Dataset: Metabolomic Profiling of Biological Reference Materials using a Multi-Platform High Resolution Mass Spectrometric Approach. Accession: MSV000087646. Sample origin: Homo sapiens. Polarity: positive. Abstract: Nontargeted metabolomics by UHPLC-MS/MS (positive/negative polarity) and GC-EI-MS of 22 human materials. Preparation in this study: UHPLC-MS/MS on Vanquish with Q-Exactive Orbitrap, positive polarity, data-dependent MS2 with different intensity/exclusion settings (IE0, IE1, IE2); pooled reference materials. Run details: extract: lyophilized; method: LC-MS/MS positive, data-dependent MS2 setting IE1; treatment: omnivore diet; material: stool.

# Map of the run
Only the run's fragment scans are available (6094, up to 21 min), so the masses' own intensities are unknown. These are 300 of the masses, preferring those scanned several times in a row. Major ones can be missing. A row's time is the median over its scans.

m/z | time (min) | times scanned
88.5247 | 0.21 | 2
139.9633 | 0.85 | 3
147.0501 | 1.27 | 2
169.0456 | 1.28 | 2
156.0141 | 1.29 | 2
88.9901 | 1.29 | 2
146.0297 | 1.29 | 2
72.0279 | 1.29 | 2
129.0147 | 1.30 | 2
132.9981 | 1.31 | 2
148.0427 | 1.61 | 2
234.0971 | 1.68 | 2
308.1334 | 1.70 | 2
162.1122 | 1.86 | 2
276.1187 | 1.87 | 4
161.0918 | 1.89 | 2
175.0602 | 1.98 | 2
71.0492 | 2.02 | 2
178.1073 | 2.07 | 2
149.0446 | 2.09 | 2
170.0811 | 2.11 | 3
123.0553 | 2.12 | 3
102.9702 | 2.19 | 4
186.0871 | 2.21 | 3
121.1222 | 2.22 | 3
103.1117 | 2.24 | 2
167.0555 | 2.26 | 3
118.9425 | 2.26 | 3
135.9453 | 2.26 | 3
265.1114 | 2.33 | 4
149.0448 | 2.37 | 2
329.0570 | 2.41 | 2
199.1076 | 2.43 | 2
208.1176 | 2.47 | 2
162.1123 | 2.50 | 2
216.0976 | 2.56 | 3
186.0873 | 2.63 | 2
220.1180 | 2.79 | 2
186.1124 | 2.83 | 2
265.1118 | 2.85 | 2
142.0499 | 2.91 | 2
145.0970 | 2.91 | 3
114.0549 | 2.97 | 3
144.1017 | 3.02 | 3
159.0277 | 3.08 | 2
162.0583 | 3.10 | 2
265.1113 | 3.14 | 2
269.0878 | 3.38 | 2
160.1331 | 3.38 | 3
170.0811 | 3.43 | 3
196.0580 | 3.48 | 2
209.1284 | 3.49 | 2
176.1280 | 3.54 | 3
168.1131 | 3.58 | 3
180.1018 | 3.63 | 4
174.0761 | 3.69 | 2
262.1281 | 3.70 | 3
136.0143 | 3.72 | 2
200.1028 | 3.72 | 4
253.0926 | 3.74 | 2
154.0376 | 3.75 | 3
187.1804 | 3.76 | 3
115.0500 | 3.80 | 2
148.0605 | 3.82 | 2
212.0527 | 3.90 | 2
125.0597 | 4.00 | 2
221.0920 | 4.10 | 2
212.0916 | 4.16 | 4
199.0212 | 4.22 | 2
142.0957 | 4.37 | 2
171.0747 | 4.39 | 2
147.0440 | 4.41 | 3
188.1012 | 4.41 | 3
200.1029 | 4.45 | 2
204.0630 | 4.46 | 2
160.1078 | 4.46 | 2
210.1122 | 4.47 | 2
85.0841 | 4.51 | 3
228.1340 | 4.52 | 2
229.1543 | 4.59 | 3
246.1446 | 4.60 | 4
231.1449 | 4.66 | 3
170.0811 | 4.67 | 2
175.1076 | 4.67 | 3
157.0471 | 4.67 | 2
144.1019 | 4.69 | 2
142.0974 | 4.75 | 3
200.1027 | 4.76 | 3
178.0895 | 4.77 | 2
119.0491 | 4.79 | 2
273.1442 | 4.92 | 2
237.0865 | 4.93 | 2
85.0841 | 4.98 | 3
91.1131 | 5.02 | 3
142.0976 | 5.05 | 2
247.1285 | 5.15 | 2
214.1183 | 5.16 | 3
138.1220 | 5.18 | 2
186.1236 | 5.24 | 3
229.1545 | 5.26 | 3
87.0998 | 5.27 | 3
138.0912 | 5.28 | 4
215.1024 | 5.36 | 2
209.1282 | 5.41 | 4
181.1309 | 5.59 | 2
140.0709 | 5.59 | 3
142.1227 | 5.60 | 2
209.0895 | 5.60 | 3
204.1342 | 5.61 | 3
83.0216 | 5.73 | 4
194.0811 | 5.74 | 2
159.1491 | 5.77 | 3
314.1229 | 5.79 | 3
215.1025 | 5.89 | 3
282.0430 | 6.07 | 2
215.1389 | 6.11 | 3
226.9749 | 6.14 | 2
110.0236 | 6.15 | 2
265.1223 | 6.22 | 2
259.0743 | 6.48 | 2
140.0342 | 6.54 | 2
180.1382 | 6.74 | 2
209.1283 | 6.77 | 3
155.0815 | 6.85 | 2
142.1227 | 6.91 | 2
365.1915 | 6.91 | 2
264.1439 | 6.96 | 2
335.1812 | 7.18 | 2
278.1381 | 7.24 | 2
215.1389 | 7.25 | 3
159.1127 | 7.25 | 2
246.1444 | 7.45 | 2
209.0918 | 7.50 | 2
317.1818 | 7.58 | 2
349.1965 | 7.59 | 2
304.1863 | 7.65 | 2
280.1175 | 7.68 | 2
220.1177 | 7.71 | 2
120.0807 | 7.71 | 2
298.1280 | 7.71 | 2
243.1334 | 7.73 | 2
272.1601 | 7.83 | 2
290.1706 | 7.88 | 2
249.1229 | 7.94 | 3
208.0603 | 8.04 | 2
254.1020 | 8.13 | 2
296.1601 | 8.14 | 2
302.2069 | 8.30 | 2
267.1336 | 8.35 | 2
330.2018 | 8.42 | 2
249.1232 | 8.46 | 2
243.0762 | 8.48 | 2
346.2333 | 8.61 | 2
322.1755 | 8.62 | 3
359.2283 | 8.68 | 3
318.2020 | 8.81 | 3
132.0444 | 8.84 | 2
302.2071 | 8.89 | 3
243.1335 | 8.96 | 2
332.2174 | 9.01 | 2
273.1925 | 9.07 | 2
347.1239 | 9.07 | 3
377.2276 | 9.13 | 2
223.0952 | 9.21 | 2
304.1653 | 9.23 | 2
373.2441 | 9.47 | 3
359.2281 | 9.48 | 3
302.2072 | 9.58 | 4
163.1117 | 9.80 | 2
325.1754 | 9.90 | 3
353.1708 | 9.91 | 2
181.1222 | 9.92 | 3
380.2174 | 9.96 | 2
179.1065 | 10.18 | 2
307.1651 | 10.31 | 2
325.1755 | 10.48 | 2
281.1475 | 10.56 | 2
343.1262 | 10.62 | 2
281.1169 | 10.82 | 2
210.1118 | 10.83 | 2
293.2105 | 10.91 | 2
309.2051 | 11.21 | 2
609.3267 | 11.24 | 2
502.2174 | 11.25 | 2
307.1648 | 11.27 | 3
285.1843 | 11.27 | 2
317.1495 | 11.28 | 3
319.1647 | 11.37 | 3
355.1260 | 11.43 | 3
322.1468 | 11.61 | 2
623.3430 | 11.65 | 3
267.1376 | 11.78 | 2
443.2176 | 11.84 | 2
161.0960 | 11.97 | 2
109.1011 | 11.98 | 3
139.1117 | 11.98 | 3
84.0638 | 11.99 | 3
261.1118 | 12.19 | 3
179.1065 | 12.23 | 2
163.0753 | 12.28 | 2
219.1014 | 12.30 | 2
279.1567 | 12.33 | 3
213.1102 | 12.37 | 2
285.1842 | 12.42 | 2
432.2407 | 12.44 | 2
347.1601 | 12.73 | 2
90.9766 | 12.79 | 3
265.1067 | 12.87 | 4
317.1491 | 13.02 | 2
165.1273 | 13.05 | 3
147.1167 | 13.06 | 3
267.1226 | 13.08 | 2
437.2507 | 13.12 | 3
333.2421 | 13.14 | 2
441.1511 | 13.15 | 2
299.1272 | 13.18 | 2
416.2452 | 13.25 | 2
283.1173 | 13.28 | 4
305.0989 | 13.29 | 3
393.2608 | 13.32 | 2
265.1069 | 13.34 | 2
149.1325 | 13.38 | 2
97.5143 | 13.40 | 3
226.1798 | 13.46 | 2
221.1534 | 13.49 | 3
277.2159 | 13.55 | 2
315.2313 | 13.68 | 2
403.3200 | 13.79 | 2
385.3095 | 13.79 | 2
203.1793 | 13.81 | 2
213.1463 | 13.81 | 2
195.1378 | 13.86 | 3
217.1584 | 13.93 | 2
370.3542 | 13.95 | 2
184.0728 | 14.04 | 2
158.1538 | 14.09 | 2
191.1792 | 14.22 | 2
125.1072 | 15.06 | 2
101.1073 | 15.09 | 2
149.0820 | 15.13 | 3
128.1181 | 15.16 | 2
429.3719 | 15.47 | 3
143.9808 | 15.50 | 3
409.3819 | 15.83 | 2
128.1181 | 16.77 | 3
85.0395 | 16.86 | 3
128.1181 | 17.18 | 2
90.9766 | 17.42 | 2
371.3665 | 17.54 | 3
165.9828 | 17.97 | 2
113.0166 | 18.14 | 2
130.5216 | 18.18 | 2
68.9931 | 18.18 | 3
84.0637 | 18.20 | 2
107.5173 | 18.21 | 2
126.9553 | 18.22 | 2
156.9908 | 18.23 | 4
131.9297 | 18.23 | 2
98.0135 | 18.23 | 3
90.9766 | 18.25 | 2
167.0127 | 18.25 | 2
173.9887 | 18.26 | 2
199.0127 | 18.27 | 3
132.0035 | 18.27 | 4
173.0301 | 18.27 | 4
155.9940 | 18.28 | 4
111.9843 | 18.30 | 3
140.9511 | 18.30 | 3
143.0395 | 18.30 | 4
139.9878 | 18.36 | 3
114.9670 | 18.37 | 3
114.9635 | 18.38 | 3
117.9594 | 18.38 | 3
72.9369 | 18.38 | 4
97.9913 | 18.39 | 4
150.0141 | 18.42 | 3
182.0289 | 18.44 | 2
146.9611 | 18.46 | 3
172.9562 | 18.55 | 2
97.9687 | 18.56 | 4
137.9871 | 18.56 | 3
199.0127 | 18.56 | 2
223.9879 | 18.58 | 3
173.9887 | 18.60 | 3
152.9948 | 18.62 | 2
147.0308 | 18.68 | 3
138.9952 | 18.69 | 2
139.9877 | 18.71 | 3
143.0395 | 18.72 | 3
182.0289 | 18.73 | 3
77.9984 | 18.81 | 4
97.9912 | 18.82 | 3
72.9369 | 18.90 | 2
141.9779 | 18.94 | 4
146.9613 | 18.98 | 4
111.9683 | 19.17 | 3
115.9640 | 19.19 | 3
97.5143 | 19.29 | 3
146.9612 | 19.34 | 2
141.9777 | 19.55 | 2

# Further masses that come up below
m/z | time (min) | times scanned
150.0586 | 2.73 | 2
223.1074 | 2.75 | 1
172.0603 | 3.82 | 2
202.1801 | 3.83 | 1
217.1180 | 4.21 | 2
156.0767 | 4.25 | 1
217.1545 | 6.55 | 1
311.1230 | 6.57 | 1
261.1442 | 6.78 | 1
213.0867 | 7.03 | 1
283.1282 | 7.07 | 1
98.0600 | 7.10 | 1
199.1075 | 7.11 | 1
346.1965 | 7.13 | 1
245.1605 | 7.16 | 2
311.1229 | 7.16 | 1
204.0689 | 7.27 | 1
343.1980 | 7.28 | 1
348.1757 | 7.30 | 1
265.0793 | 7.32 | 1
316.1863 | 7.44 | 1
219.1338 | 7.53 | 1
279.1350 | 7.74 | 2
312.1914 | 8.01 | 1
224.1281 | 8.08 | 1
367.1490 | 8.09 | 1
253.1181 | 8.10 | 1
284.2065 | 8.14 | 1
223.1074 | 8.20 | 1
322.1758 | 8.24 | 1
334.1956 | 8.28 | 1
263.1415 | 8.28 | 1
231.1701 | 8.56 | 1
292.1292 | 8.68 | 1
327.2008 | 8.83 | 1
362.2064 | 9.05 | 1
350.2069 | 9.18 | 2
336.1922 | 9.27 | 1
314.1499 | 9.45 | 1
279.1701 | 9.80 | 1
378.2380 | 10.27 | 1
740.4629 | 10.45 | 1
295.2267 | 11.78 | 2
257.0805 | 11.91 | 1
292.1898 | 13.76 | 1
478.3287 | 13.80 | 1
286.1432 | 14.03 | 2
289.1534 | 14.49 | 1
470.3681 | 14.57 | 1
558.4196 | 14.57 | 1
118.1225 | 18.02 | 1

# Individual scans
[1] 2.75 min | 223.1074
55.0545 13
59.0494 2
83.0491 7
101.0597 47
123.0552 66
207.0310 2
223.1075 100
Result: [M]+ of C11H15N2O3; a weak lead is 5-(3-carbamoylpyridin-1-ium-1-yl)pentanoic acid, NC(=O)c1ccc[n+](CCCCC(=O)O)c1 or something close to it.
Assigned peaks: m/z 55.0545 C4H7+; m/z 83.0491 C5H7O+; m/z 101.0597 C5H9O2+; m/z 123.0552 C6H7N2O+; m/z 223.1075 C11H15N2O3+ precursor
Candidates for C11H15N2O3 [M]+, with the chance of each: 5-(3-carbamoylpyridin-1-ium-1-yl)pentanoic acid, NC(=O)c1ccc[n+](CCCCC(=O)O)c1 (48%); 5-(4-carbamoylpyridin-1-ium-1-yl)pentanoic acid, NC(=O)c1cc[n+](CCCCC(=O)O)cc1 (12%); something else (40%)

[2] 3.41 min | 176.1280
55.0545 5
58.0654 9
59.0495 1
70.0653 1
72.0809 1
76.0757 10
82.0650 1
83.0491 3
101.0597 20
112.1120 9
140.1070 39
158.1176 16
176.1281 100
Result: [M+H]+ of C8H17NO3; best candidate, uncertain: 5-(2-hydroxypropylamino)pentanoic acid, CC(O)CNCCCCC(=O)O.
Assigned peaks: m/z 55.0545 C4H7+; m/z 58.0654 C3H8N+; m/z 76.0757 C3H10NO+; m/z 83.0491 C5H7O+; m/z 101.0597 C5H9O2+ (C3H9NO lost); m/z 112.1120 C7H14N+ (CH2O2 + H2O lost); m/z 140.1070 C8H14NO+ (2 H2O lost); m/z 158.1176 C8H16NO2+ (H2O lost); m/z 176.1281 C8H18NO3+ precursor
Candidates for C8H17NO3 [M+H]+, with the chance of each: 5-(2-hydroxypropylamino)pentanoic acid, CC(O)CNCCCCC(=O)O (65%); something else (35%)

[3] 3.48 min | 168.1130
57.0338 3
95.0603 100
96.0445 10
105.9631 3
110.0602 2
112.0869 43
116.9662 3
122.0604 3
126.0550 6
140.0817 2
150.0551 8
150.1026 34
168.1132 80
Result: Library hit: CCC(=O)NCCc1c[nH]cn1; C8H13N3O; [M+H]+.
Assigned peaks: m/z 57.0338 C3H5O+; m/z 95.0603 C5H7N2+ (piece *CCc1c[nH]cn1); m/z 96.0445 C5H6NO+ (C3H8N2 lost); m/z 112.0869 C5H10N3+ (piece *NCCc1c[nH]cn1); m/z 122.0604 C7H8NO+ (CH6N2 lost); m/z 150.1026 C8H12N3+ (H2O lost); m/z 168.1132 C8H14N3O+ precursor

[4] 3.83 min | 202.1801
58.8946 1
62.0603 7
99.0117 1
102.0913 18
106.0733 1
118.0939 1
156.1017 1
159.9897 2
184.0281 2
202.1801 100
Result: [M+H]+ of C11H23NO2, probably 4-Hydroxy-1-(2-hydroxyethyl)-2,2,6,6-tetramethylpiperidine, CC1(C)CC(O)CC(C)(C)N1CCO.
Assigned peaks: m/z 62.0603 C2H8NO+; m/z 102.0913 C5H12NO+; m/z 202.1801 C11H24NO2+ precursor
Candidates for C11H23NO2 [M+H]+, with the chance of each: 4-Hydroxy-1-(2-hydroxyethyl)-2,2,6,6-tetramethylpiperidine, CC1(C)CC(O)CC(C)(C)N1CCO (82%); something else (18%)

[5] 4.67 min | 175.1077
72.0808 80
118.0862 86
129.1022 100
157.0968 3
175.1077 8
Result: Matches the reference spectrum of Gly-Val. Formula C7H14N2O3, ion [M+H]+, structure CC(C)C(N=C(O)CN)C(=O)O. The isomer CC(CC(N)=O)NC(C)C(=O)O fits about as well.
Assigned peaks: m/z 72.0808 C4H10N+; m/z 118.0862 C5H12NO2+ (C2H3NO lost); m/z 129.1022 C6H13N2O+ (CH2O2 lost); m/z 157.0968 C7H13N2O2+ (H2O lost); m/z 175.1077 C7H15N2O3+ precursor

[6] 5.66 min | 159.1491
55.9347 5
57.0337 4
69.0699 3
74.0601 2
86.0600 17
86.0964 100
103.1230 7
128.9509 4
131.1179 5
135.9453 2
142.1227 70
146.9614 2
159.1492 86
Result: Neutral formula C8H18N2O ([M+H]+); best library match C3:0 Cadaverine, SMILES C(=O)(CC)NCCCCCN.
Assigned peaks: m/z 57.0337 C3H5O+; m/z 69.0699 C5H9+ (C3H10N2O lost); m/z 74.0601 C3H8NO+ (C5H11N lost); m/z 86.0600 C4H8NO+ (piece *CNC(=O)CC); m/z 86.0964 C5H12N+ (piece *CCCCCN); m/z 103.1230 C5H15N2+ (piece *NCCCCCN); m/z 142.1227 C8H16NO+ (NH3 lost); m/z 159.1492 C8H19N2O+ precursor

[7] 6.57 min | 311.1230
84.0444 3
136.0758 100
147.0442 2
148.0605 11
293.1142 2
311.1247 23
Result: [M+H]+ of C14H18N2O6; a weak lead is tyrosylglutamic acid, NC(Cc1ccc(O)cc1)C(=O)NC(CCC(=O)O)C(=O)O or something close to it.
Assigned peaks: m/z 136.0758 C8H10NO+; m/z 148.0605 C5H10NO4+; m/z 311.1247 C14H19N2O6+ precursor

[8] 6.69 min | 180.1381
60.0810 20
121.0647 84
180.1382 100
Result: [M]+ of C11H18NO, probably Candicine, C[N+](C)(C)CCc1ccc(O)cc1.
Assigned peaks: m/z 60.0810 C3H10N+ protonated trimethylamine; m/z 121.0647 C8H9O+ (piece *CCc1ccc(O)cc1); m/z 180.1382 C11H18NO+ precursor
Candidates for C11H18NO [M]+, with the chance of each: Candicine, C[N+](C)(C)CCc1ccc(O)cc1 (88%); something else (12%)

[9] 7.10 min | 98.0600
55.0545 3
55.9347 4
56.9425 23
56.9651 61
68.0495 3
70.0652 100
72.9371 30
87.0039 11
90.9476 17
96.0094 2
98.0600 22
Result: [M+H-H2O]+ of C5H9NO2, probably Proline, O=C(O)C1CCCN1. Much of the strong signal is not assigned to this ion.

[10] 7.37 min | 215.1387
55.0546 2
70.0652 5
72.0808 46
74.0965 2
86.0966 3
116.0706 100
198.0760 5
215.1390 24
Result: Putatively Valylproline (C10H18N2O3, [M+H]+): CC(C)C(N)C(=O)N1CCCC1C(=O)O Stereochemistry is not determined. (Organic acids and derivatives > Carboxylic acids and derivatives).
Assigned peaks: m/z 55.0546 C4H7+; m/z 70.0652 C4H8N+ pyrrolinium (proline/pyrrolidine immonium); m/z 72.0808 C4H10N+ valine immonium; m/z 86.0966 C5H12N+; m/z 116.0706 C5H10NO2+ (piece *N1CCCC1C(=O)O); m/z 215.1390 C10H19N2O3+ precursor

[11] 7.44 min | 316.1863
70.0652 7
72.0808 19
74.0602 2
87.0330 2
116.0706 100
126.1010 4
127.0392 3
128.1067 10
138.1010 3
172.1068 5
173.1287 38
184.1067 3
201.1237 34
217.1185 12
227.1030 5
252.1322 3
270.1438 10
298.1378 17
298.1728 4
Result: [M+H]+ of C14H25N3O5; a weak lead is Thr-Val-Pro, CC(C)C(NC(=O)C(N)C(C)O)C(=O)N1CCCC1C(=O)O or something close to it. Class: Carboxylic acids and derivatives.
Assigned peaks: m/z 70.0652 C4H8N+; m/z 72.0808 C4H10N+; m/z 116.0706 C5H10NO2+; m/z 128.1067 C7H14NO+; m/z 173.1287 C8H17N2O2+; m/z 201.1237 C9H17N2O3+; m/z 217.1185 C9H17N2O4+ (C5H9NO lost); m/z 227.1030 C10H15N2O4+ (C4H11NO lost); m/z 270.1438 C12H20N3O4+ (C2H6O lost)
Candidates for C14H25N3O5 [M+H]+, with the chance of each: Thr-Val-Pro, CC(C)C(NC(=O)C(N)C(C)O)C(=O)N1CCCC1C(=O)O (24%); Val-Thr-Pro, CC(C)C(N)C(=O)NC(C(=O)N1CCCC1C(=O)O)C(C)O (9%); something else (67%)

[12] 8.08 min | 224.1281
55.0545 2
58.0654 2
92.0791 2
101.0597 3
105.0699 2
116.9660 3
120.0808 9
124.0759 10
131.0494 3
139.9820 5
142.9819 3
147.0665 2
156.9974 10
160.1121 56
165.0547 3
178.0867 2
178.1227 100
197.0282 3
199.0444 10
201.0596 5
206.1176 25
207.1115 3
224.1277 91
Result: Level 3: C12H17NO3 | [M+H]+ | CC(O)CNC(Cc1ccccc1)C(=O)O or isomer.
Assigned peaks: m/z 105.0699 C8H9+; m/z 120.0808 C8H10N+; m/z 131.0494 C9H7O+; m/z 160.1121 C11H14N+ (CH2O2 + H2O lost); m/z 178.1227 C11H16NO+ (CH2O2 lost); m/z 206.1176 C12H16NO2+ (H2O lost); m/z 224.1277 C12H18NO3+ precursor

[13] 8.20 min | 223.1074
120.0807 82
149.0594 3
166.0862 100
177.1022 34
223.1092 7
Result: [M+H]+ of C11H14N2O3: Glycyl-phenylalanine, NCC(=O)NC(Cc1ccccc1)C(=O)O, or an isomer much like it. Class: Carboxylic acids and derivatives.
Assigned peaks: m/z 120.0807 C8H10N+; m/z 166.0862 C9H12NO2+ (C2H3NO lost); m/z 177.1022 C10H13N2O+ (CH2O2 lost); m/z 223.1092 C11H15N2O3+ precursor

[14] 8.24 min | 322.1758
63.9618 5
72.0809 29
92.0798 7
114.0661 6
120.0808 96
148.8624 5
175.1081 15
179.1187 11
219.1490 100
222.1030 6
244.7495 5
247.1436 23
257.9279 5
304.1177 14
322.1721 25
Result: [M+H]+ of C16H23N3O4; a weak lead is Phe-Val-Gly, CC(C)C(NC(=O)C(N)Cc1ccccc1)C(=O)NCC(=O)O or something close to it. Class: Polypeptides.
Assigned peaks: m/z 72.0809 C4H10N+; m/z 114.0661 C4H8N3O+; m/z 120.0808 C8H10N+; m/z 175.1081 C7H15N2O3+; m/z 179.1187 C10H15N2O+; m/z 219.1490 C13H19N2O+; m/z 222.1030 C14H12N3+; m/z 247.1436 C14H19N2O2+ (C2H5NO2 lost)

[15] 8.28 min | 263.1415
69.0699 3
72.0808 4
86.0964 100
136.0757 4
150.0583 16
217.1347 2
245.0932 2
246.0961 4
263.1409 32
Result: C11H22N2O3S, seen as [M+H]+. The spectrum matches H-Ile-Met-OH, CCC(C)C(N)C(=O)NC(CCSC)C(=O)O (MSI level 2). Isomers are not excluded.
Assigned peaks: m/z 69.0699 C5H9+; m/z 72.0808 C4H10N+; m/z 86.0964 C5H12N+; m/z 150.0583 C5H12NO2S+; m/z 263.1409 C11H23N2O3S+ precursor

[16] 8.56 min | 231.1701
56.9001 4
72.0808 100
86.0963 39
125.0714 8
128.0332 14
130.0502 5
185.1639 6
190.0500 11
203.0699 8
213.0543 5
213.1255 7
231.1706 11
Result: [M+H]+ of C11H22N2O3; a weak lead is ValylIsoleucine, CCC(C)C(NC(=O)C(N)C(C)C)C(=O)O or something close to it.
Assigned peaks: m/z 72.0808 C4H10N+; m/z 86.0963 C5H12N+; m/z 125.0714 C6H9N2O+; m/z 130.0502 C5H8NO3+; m/z 185.1639 C10H21N2O+ (CH2O2 lost); m/z 231.1706 C11H23N2O3+ precursor

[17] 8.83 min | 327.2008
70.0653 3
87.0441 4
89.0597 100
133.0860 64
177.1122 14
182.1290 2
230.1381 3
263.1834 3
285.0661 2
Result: [M+H]+ of C14H30O8: heptaethylene glycol, OCCOCCOCCOCCOCCOCCOCCO.
Assigned peaks: m/z 89.0597 C4H9O2+ (piece *CCOCCO); m/z 133.0860 C6H13O3+ (piece *CCOCCOCCO); m/z 177.1122 C8H17O4+ (piece *CCOCCOCCOCCO)
Candidates for C14H30O8 [M+H]+, with the chance of each: heptaethylene glycol, OCCOCCOCCOCCOCCOCCOCCO (97%); something else (3%)

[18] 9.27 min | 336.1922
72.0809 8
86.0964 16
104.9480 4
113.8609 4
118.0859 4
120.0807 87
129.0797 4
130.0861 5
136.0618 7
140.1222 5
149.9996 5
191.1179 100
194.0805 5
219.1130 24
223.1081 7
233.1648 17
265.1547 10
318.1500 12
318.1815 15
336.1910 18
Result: [M+H]+ of C17H25N3O4; a weak lead is Ala-Phe-Val, CC(N)C(=O)NC(Cc1ccccc1)C(=O)NC(C(=O)O)C(C)C or something close to it.
Assigned peaks: m/z 72.0809 C4H10N+; m/z 86.0964 C5H12N+; m/z 120.0807 C8H10N+; m/z 130.0861 C6H12NO2+; m/z 191.1179 C11H15N2O+; m/z 194.0805 C10H12NO3+; m/z 219.1130 C12H15N2O2+; m/z 223.1081 C11H15N2O3+; m/z 233.1648 C14H21N2O+; m/z 265.1547 C14H21N2O3+ (C3H5NO lost); m/z 318.1815 C17H24N3O3+ (H2O lost); m/z 336.1910 C17H26N3O4+ precursor

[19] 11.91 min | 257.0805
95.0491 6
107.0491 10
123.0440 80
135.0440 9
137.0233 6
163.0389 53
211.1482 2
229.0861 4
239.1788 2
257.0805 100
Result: Dihydrodaidzein, C15H12O4, [M+H]+, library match (level 2). SMILES O=C1c2ccc(O)cc2OCC1c1ccc(O)cc1. Compound class: Isoflavonoids.
Assigned peaks: m/z 95.0491 C6H7O+ (piece *c1ccc(O)cc1); m/z 107.0491 C7H7O+; m/z 123.0440 C7H7O2+; m/z 135.0440 C8H7O2+; m/z 137.0233 C7H5O3+; m/z 163.0389 C9H7O3+ (piece *C1COc2cc(O)ccc2C1=O); m/z 229.0861 C14H13O3+ (CO lost); m/z 257.0805 C15H13O4+ precursor

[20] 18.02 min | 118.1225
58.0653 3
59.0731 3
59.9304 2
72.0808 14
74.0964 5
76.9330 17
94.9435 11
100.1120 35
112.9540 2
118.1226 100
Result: [M+H]+ of C6H15NO, probably N,N-Diethylethanolamine, CCN(CC)CCO. Class: Organonitrogen compounds.
Assigned peaks: m/z 58.0653 C3H8N+ (C3H8O lost); m/z 72.0808 C4H10N+ (C2H6O lost); m/z 74.0964 C4H12N+ (C2H4O lost); m/z 100.1120 C6H14N+ (H2O lost); m/z 118.1226 C6H16NO+ precursor
Candidates for C6H15NO [M+H]+, with the chance of each: N,N-Diethylethanolamine, CCN(CC)CCO (89%); something else (11%)

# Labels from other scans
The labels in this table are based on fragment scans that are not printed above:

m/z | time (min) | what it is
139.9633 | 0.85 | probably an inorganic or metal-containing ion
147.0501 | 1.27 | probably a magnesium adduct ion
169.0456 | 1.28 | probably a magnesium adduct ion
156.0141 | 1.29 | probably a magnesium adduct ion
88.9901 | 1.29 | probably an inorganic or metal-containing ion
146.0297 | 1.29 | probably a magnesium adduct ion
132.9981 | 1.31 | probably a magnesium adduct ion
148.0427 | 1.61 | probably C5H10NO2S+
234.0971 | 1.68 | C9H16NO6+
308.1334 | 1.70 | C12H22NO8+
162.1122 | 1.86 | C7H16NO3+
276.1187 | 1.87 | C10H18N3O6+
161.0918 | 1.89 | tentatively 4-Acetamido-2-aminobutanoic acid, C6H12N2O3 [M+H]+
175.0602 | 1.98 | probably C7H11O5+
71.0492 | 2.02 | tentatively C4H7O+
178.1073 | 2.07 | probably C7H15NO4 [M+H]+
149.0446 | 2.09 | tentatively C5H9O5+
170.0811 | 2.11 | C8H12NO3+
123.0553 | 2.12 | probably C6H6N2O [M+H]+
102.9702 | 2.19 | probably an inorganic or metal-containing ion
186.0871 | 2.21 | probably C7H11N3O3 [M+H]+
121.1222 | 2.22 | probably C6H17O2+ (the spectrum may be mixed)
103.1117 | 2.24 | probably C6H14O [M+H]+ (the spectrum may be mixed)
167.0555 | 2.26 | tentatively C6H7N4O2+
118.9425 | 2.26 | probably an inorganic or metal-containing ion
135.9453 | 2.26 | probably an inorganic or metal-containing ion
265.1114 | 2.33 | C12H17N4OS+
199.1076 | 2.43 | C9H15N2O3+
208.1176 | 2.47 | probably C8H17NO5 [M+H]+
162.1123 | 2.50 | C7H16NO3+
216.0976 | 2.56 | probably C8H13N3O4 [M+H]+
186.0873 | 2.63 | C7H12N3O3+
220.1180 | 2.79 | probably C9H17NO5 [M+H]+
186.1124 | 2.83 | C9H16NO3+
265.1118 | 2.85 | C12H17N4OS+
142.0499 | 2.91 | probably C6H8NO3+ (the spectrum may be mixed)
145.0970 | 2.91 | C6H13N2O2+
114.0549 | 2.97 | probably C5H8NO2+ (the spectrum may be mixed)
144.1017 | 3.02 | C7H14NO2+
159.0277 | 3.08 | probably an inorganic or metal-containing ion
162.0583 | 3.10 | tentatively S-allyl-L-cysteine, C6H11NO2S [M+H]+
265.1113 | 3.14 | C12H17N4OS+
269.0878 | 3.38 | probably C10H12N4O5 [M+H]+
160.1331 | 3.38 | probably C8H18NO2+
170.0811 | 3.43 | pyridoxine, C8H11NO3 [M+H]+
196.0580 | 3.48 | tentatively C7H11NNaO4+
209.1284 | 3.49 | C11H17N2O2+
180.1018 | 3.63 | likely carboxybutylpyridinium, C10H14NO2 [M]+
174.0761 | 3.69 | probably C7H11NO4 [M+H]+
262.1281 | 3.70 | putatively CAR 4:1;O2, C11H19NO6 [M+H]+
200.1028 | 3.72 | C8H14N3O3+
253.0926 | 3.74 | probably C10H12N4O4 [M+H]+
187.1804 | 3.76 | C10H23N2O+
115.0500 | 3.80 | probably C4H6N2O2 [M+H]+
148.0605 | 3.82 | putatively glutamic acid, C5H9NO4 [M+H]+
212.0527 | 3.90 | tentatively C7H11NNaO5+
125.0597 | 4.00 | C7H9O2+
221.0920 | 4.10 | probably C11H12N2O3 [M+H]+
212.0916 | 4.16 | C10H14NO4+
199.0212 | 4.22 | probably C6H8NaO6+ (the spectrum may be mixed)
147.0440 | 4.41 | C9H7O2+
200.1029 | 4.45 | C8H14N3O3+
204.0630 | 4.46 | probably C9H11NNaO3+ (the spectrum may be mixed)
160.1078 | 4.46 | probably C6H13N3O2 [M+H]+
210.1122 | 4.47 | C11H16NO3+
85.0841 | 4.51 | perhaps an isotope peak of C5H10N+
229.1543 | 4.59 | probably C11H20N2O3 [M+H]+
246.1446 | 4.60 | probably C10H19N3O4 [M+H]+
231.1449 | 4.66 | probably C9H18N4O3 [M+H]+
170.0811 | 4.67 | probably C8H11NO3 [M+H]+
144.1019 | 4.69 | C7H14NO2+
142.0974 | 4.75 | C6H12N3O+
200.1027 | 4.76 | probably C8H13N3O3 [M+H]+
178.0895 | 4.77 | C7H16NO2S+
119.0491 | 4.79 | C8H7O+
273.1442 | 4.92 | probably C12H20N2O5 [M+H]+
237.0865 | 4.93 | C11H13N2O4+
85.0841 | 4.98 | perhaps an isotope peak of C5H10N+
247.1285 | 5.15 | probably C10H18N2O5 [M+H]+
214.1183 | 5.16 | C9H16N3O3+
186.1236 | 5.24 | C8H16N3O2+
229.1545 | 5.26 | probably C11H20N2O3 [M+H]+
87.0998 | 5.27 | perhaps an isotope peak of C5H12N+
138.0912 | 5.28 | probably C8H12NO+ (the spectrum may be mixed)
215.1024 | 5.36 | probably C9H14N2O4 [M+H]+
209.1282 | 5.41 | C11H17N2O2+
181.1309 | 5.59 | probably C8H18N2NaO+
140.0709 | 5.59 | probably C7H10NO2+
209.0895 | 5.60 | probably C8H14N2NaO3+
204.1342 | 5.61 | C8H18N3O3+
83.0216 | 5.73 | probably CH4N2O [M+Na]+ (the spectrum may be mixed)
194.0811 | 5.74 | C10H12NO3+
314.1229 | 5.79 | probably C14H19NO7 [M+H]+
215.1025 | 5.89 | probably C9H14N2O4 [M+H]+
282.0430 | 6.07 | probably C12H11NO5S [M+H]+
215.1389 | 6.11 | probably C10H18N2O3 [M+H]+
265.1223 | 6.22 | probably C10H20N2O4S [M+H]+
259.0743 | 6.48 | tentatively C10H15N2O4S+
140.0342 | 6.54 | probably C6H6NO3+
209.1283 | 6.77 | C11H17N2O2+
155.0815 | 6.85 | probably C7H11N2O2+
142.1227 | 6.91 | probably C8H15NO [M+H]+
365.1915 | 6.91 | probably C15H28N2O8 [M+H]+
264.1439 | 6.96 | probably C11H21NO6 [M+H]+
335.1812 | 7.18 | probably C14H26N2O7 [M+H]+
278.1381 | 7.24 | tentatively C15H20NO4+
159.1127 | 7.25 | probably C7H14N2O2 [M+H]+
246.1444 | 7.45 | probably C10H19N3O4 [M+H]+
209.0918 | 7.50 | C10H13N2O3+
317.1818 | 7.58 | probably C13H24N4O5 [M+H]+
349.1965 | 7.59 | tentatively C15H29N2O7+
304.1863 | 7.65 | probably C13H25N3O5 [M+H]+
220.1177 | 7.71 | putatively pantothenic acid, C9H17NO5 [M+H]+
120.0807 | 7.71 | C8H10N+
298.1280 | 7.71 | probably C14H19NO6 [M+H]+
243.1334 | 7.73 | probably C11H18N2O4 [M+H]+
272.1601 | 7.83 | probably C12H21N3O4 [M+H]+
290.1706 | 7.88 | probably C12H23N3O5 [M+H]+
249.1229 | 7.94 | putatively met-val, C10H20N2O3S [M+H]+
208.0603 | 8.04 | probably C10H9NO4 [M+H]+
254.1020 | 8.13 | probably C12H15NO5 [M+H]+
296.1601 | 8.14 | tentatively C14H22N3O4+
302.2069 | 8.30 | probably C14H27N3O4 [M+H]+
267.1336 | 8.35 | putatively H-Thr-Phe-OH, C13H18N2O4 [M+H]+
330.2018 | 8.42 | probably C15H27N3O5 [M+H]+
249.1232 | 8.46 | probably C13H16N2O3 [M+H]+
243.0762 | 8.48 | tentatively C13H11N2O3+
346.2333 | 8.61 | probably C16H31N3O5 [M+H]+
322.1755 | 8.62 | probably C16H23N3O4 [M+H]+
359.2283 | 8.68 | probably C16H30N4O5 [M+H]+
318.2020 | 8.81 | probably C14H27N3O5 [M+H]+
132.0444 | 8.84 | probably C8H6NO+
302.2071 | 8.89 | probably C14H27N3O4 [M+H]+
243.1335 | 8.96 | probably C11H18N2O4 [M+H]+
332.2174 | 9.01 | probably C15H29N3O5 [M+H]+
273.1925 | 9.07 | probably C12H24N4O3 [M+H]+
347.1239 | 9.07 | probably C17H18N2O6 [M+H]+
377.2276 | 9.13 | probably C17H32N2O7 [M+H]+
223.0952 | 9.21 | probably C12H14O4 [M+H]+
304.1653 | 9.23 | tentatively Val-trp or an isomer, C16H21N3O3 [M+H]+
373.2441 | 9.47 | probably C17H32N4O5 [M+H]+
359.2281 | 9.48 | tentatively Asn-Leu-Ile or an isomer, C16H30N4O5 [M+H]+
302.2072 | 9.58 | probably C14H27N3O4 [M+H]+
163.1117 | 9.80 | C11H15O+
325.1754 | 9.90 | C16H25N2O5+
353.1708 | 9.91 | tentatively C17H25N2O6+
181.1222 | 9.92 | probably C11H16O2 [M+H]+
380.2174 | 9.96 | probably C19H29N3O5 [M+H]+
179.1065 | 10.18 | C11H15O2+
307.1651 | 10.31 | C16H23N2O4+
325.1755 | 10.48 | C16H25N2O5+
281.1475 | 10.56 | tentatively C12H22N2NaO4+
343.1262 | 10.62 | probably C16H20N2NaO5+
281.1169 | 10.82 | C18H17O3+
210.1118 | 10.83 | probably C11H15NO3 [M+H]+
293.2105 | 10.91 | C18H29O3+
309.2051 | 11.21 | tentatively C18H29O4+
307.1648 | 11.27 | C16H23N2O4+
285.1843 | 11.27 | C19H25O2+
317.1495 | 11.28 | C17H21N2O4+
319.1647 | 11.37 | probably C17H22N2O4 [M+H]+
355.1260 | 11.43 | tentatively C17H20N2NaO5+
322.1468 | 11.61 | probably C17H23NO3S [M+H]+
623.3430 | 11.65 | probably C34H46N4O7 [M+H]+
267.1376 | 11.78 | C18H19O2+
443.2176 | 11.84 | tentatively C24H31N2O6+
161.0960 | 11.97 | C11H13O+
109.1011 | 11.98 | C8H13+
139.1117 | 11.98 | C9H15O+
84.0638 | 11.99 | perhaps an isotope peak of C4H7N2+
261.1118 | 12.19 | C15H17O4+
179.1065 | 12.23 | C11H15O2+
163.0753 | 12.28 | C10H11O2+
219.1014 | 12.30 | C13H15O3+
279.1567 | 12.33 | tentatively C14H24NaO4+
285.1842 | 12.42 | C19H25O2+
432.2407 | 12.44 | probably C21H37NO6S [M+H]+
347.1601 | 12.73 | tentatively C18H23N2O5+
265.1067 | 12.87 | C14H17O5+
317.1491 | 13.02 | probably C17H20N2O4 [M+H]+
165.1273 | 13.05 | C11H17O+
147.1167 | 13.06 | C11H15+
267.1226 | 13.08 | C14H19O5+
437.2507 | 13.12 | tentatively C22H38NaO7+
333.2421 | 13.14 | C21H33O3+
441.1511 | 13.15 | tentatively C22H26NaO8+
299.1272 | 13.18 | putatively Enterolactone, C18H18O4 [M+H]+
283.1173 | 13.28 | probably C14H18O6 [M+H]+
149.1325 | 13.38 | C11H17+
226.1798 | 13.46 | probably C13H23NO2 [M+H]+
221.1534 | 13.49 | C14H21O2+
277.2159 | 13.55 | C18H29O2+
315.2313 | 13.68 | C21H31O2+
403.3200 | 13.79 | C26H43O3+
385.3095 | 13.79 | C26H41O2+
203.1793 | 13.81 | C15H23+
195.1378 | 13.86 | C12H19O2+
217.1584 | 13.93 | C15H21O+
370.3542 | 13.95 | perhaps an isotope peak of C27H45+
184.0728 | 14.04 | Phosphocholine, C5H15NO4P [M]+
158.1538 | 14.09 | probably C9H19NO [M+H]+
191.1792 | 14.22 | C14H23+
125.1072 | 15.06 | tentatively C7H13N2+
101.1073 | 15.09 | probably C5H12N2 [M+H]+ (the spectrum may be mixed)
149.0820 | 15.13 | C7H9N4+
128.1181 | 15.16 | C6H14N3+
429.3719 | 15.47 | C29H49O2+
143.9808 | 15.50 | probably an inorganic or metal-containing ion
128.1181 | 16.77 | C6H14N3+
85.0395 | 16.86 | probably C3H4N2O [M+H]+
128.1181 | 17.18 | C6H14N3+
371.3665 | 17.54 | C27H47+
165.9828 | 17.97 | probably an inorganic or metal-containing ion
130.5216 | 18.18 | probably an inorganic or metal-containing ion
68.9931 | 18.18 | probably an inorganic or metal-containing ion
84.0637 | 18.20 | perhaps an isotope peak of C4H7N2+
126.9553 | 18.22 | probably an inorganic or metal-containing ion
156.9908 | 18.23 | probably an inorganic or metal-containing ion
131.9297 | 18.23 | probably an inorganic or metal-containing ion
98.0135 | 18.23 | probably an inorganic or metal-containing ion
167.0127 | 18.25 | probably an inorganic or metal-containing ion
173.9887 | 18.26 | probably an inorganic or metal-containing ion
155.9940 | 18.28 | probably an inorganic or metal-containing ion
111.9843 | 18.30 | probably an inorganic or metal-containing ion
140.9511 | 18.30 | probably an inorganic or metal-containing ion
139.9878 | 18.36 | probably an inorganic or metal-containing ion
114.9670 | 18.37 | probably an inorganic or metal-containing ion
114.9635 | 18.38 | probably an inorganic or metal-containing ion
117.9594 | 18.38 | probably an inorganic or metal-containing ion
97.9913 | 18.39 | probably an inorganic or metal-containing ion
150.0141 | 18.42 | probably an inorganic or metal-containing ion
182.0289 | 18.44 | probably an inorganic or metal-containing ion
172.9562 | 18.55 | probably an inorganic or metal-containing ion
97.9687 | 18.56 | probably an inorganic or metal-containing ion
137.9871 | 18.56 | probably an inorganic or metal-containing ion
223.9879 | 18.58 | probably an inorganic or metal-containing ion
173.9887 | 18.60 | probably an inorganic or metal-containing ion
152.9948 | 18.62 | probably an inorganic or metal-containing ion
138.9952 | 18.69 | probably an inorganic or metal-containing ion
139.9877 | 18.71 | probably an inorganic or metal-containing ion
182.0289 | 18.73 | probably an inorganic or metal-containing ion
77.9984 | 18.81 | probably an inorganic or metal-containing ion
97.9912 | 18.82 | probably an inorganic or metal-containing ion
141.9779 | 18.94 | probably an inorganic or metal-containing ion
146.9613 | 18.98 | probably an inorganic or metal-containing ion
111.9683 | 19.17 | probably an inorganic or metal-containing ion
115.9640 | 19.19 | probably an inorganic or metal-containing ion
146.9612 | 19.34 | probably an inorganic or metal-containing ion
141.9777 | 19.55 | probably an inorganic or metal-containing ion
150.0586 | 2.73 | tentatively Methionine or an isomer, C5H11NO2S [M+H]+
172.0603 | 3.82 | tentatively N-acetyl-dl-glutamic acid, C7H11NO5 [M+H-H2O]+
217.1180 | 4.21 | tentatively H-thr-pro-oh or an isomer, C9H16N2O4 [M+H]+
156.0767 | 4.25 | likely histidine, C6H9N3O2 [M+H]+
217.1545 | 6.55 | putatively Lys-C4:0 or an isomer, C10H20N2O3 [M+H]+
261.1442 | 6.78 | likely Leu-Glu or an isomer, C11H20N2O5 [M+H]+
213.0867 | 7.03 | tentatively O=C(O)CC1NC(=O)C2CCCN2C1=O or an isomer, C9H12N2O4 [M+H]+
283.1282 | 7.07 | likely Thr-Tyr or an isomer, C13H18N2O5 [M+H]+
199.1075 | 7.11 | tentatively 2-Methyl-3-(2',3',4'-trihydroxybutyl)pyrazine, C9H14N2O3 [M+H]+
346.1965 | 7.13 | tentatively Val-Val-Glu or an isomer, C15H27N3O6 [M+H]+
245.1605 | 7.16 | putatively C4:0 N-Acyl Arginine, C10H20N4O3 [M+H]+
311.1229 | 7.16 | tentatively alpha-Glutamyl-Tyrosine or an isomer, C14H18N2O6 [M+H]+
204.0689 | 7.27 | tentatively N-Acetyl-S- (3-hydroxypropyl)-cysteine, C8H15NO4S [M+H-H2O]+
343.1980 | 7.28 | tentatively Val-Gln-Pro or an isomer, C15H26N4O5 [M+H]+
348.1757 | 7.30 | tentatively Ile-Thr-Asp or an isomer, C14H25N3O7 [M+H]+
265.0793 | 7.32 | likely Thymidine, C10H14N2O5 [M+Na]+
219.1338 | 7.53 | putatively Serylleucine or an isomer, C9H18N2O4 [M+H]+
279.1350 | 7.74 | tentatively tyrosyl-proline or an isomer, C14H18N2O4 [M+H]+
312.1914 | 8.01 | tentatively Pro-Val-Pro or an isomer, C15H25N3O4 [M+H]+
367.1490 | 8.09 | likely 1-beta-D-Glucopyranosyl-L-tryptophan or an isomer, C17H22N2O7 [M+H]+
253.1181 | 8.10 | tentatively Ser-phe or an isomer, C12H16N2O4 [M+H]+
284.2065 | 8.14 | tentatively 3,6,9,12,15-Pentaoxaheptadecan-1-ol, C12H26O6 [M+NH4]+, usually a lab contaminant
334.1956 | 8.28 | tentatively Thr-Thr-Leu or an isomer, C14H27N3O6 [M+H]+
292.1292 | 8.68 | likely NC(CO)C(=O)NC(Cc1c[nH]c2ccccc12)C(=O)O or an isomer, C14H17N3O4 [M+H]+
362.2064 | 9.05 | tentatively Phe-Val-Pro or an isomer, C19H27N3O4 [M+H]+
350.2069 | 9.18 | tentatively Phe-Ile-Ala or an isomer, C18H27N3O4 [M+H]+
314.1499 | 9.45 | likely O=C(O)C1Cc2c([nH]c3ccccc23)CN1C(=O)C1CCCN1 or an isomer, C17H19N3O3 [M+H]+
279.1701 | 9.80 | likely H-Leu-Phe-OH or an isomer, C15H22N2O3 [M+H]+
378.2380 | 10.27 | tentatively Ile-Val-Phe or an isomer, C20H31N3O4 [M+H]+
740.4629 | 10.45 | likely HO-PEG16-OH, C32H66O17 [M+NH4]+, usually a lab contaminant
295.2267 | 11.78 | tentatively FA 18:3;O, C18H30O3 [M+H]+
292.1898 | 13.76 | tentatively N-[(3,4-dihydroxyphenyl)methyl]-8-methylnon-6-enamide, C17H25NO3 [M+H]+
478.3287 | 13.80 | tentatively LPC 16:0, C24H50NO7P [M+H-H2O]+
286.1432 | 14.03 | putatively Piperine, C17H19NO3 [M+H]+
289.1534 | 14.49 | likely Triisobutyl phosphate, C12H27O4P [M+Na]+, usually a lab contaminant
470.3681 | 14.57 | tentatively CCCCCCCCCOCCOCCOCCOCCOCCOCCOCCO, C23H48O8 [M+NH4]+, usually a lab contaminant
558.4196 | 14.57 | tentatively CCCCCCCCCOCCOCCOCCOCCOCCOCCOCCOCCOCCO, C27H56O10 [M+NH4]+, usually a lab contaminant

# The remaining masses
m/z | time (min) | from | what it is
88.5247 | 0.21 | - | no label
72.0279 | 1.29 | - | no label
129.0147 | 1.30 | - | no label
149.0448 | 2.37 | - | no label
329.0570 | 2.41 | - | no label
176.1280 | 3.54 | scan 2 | tentatively 5-(2-hydroxypropylamino)pentanoic acid, C8H17NO3 [M+H]+
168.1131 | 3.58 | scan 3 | putatively CCC(=O)NCCc1c[nH]cn1, C8H13N3O [M+H]+
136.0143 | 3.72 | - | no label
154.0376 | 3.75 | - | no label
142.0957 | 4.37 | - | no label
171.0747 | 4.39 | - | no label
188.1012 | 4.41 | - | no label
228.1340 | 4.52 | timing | probably [M+H-H2O]+ of the molecule that gives 246.1446 (C10H19N3O4)
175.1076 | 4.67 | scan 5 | putatively Gly-Val or an isomer, C7H14N2O3 [M+H]+
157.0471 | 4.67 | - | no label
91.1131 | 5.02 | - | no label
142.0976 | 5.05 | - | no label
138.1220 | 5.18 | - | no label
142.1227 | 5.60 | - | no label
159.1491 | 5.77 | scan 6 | putatively C3:0 Cadaverine, C8H18N2O [M+H]+
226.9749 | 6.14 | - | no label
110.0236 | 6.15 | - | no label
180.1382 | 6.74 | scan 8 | likely Candicine, C11H18NO [M]+
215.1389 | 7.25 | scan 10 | putatively Valylproline, C10H18N2O3 [M+H]+
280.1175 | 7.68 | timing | probably [M+H-H2O]+ of the molecule that gives 298.1280 (C14H19NO6)
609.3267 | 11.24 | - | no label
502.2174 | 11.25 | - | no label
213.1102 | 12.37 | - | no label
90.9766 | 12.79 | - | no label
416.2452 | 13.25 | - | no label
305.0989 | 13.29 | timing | probably [M+Na]+ of the molecule that gives 283.1173 (C14H18O6)
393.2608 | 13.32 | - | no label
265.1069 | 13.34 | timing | probably [M+H-H2O]+ of the molecule that gives 283.1173 (C14H18O6)
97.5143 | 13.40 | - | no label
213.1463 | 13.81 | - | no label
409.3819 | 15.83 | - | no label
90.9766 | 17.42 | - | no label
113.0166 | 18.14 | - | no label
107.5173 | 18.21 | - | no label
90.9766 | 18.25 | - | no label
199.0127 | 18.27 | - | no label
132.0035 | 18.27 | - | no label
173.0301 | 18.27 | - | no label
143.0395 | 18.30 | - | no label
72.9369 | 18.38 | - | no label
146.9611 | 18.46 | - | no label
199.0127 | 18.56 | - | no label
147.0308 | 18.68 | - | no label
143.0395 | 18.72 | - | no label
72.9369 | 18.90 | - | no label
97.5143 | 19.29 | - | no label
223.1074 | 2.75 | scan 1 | tentatively 5-(3-carbamoylpyridin-1-ium-1-yl)pentanoic acid or an isomer, C11H15N2O3 [M]+
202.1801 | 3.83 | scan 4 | likely 4-Hydroxy-1-(2-hydroxyethyl)-2,2,6,6-tetramethylpiperidine, C11H23NO2 [M+H]+, usually a lab contaminant
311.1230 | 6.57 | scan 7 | tentatively tyrosylglutamic acid or an isomer, C14H18N2O6 [M+H]+
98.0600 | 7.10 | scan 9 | likely Proline, C5H9NO2 [M+H-H2O]+ (the spectrum may be mixed)
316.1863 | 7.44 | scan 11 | tentatively Thr-Val-Pro or an isomer, C14H25N3O5 [M+H]+
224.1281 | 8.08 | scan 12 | tentatively CC(O)CNC(Cc1ccccc1)C(=O)O or an isomer, C12H17NO3 [M+H]+
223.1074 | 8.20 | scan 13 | Glycyl-phenylalanine or an isomer, C11H14N2O3 [M+H]+
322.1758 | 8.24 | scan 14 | tentatively Phe-Val-Gly or an isomer, C16H23N3O4 [M+H]+
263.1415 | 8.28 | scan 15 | putatively H-Ile-Met-OH or an isomer, C11H22N2O3S [M+H]+
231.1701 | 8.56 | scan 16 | tentatively ValylIsoleucine or an isomer, C11H22N2O3 [M+H]+
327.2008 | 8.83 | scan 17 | heptaethylene glycol, C14H30O8 [M+H]+, usually a lab contaminant
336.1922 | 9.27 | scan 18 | tentatively Ala-Phe-Val or an isomer, C17H25N3O4 [M+H]+
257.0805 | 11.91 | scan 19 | putatively Dihydrodaidzein, C15H12O4 [M+H]+
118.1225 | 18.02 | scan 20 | likely N,N-Diethylethanolamine, C6H15NO [M+H]+, usually a lab contaminant

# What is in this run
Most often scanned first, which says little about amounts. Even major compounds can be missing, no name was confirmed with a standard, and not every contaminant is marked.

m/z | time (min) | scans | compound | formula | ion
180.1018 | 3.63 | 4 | likely carboxybutylpyridinium | C10H14NO2 | [M]+
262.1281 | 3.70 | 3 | putatively CAR 4:1;O2 | C11H19NO6 | [M+H]+
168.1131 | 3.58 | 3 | putatively CCC(=O)NCCc1c[nH]cn1 | C8H13N3O | [M+H]+
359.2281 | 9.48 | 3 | tentatively Asn-Leu-Ile or an isomer | C16H30N4O5 | [M+H]+
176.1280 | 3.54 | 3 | tentatively 5-(2-hydroxypropylamino)pentanoic acid | C8H17NO3 | [M+H]+
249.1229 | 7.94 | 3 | putatively met-val | C10H20N2O3S | [M+H]+
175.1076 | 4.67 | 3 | putatively Gly-Val or an isomer | C7H14N2O3 | [M+H]+
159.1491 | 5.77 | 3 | putatively C3:0 Cadaverine | C8H18N2O | [M+H]+
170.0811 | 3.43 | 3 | pyridoxine | C8H11NO3 | [M+H]+
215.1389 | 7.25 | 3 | putatively Valylproline | C10H18N2O3 | [M+H]+
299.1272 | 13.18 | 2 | putatively Enterolactone | C18H18O4 | [M+H]+
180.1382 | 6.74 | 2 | likely Candicine | C11H18NO | [M]+
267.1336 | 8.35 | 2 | putatively H-Thr-Phe-OH | C13H18N2O4 | [M+H]+
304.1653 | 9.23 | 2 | tentatively Val-trp or an isomer | C16H21N3O3 | [M+H]+
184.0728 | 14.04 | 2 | Phosphocholine | C5H15NO4P | [M]+
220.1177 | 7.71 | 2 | putatively pantothenic acid | C9H17NO5 | [M+H]+
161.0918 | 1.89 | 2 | tentatively 4-Acetamido-2-aminobutanoic acid | C6H12N2O3 | [M+H]+
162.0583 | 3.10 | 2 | tentatively S-allyl-L-cysteine | C6H11NO2S | [M+H]+
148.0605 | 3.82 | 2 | putatively glutamic acid | C5H9NO4 | [M+H]+
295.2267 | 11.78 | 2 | tentatively FA 18:3;O | C18H30O3 | [M+H]+
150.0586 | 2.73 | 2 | tentatively Methionine or an isomer | C5H11NO2S | [M+H]+
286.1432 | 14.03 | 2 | putatively Piperine | C17H19NO3 | [M+H]+
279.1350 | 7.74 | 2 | tentatively tyrosyl-proline or an isomer | C14H18N2O4 | [M+H]+
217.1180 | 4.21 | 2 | tentatively H-thr-pro-oh or an isomer | C9H16N2O4 | [M+H]+
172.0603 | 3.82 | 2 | tentatively N-acetyl-dl-glutamic acid | C7H11NO5 | [M+H-H2O]+
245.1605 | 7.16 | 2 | putatively C4:0 N-Acyl Arginine | C10H20N4O3 | [M+H]+
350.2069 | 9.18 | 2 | tentatively Phe-Ile-Ala or an isomer | C18H27N3O4 | [M+H]+
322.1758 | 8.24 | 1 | tentatively Phe-Val-Gly or an isomer | C16H23N3O4 | [M+H]+
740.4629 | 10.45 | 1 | likely HO-PEG16-OH, usually a lab contaminant | C32H66O17 | [M+NH4]+
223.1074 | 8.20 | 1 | Glycyl-phenylalanine or an isomer | C11H14N2O3 | [M+H]+
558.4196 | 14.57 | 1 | tentatively CCCCCCCCCOCCOCCOCCOCCOCCOCCOCCOCCOCCO, usually a lab contaminant | C27H56O10 | [M+NH4]+
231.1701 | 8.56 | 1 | tentatively ValylIsoleucine or an isomer | C11H22N2O3 | [M+H]+
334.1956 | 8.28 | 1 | tentatively Thr-Thr-Leu or an isomer | C14H27N3O6 | [M+H]+
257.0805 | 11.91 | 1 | putatively Dihydrodaidzein | C15H12O4 | [M+H]+
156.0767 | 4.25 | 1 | likely histidine | C6H9N3O2 | [M+H]+
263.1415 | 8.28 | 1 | putatively H-Ile-Met-OH or an isomer | C11H22N2O3S | [M+H]+
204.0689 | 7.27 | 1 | tentatively N-Acetyl-S- (3-hydroxypropyl)-cysteine | C8H15NO4S | [M+H-H2O]+
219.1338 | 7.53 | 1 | putatively Serylleucine or an isomer | C9H18N2O4 | [M+H]+
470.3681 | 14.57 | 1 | tentatively CCCCCCCCCOCCOCCOCCOCCOCCOCCOCCO, usually a lab contaminant | C23H48O8 | [M+NH4]+
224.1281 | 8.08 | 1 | tentatively CC(O)CNC(Cc1ccccc1)C(=O)O or an isomer | C12H17NO3 | [M+H]+
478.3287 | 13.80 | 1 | tentatively LPC 16:0 | C24H50NO7P | [M+H-H2O]+
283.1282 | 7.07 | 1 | likely Thr-Tyr or an isomer | C13H18N2O5 | [M+H]+
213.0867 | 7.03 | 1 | tentatively O=C(O)CC1NC(=O)C2CCCN2C1=O or an isomer | C9H12N2O4 | [M+H]+
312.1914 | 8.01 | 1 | tentatively Pro-Val-Pro or an isomer | C15H25N3O4 | [M+H]+
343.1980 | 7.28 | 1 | tentatively Val-Gln-Pro or an isomer | C15H26N4O5 | [M+H]+
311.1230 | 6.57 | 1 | tentatively tyrosylglutamic acid or an isomer | C14H18N2O6 | [M+H]+
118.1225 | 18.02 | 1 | likely N,N-Diethylethanolamine, usually a lab contaminant | C6H15NO | [M+H]+
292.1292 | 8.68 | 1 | likely NC(CO)C(=O)NC(Cc1c[nH]c2ccccc12)C(=O)O or an isomer | C14H17N3O4 | [M+H]+
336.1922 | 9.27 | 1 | tentatively Ala-Phe-Val or an isomer | C17H25N3O4 | [M+H]+
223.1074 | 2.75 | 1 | tentatively 5-(3-carbamoylpyridin-1-ium-1-yl)pentanoic acid or an isomer | C11H15N2O3 | [M]+
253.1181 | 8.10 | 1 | tentatively Ser-phe or an isomer | C12H16N2O4 | [M+H]+
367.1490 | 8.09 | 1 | likely 1-beta-D-Glucopyranosyl-L-tryptophan or an isomer | C17H22N2O7 | [M+H]+
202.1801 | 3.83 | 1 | likely 4-Hydroxy-1-(2-hydroxyethyl)-2,2,6,6-tetramethylpiperidine, usually a lab contaminant | C11H23NO2 | [M+H]+
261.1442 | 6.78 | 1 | likely Leu-Glu or an isomer | C11H20N2O5 | [M+H]+
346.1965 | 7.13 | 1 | tentatively Val-Val-Glu or an isomer | C15H27N3O6 | [M+H]+
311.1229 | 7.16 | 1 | tentatively alpha-Glutamyl-Tyrosine or an isomer | C14H18N2O6 | [M+H]+
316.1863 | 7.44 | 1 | tentatively Thr-Val-Pro or an isomer | C14H25N3O5 | [M+H]+
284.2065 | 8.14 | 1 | tentatively 3,6,9,12,15-Pentaoxaheptadecan-1-ol, usually a lab contaminant | C12H26O6 | [M+NH4]+
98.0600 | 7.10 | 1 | likely Proline (the spectrum may be mixed) | C5H9NO2 | [M+H-H2O]+
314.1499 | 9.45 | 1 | likely O=C(O)C1Cc2c([nH]c3ccccc23)CN1C(=O)C1CCCN1 or an isomer | C17H19N3O3 | [M+H]+
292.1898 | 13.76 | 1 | tentatively N-[(3,4-dihydroxyphenyl)methyl]-8-methylnon-6-enamide | C17H25NO3 | [M+H]+
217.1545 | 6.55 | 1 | putatively Lys-C4:0 or an isomer | C10H20N2O3 | [M+H]+
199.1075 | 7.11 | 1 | tentatively 2-Methyl-3-(2',3',4'-trihydroxybutyl)pyrazine | C9H14N2O3 | [M+H]+
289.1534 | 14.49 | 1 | likely Triisobutyl phosphate, usually a lab contaminant | C12H27O4P | [M+Na]+
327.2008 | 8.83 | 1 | heptaethylene glycol, usually a lab contaminant | C14H30O8 | [M+H]+
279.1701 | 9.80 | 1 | likely H-Leu-Phe-OH or an isomer | C15H22N2O3 | [M+H]+
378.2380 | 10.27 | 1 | tentatively Ile-Val-Phe or an isomer | C20H31N3O4 | [M+H]+
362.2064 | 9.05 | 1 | tentatively Phe-Val-Pro or an isomer | C19H27N3O4 | [M+H]+
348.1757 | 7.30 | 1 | tentatively Ile-Thr-Asp or an isomer | C14H25N3O7 | [M+H]+
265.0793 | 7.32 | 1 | likely Thymidine | C10H14N2O5 | [M+Na]+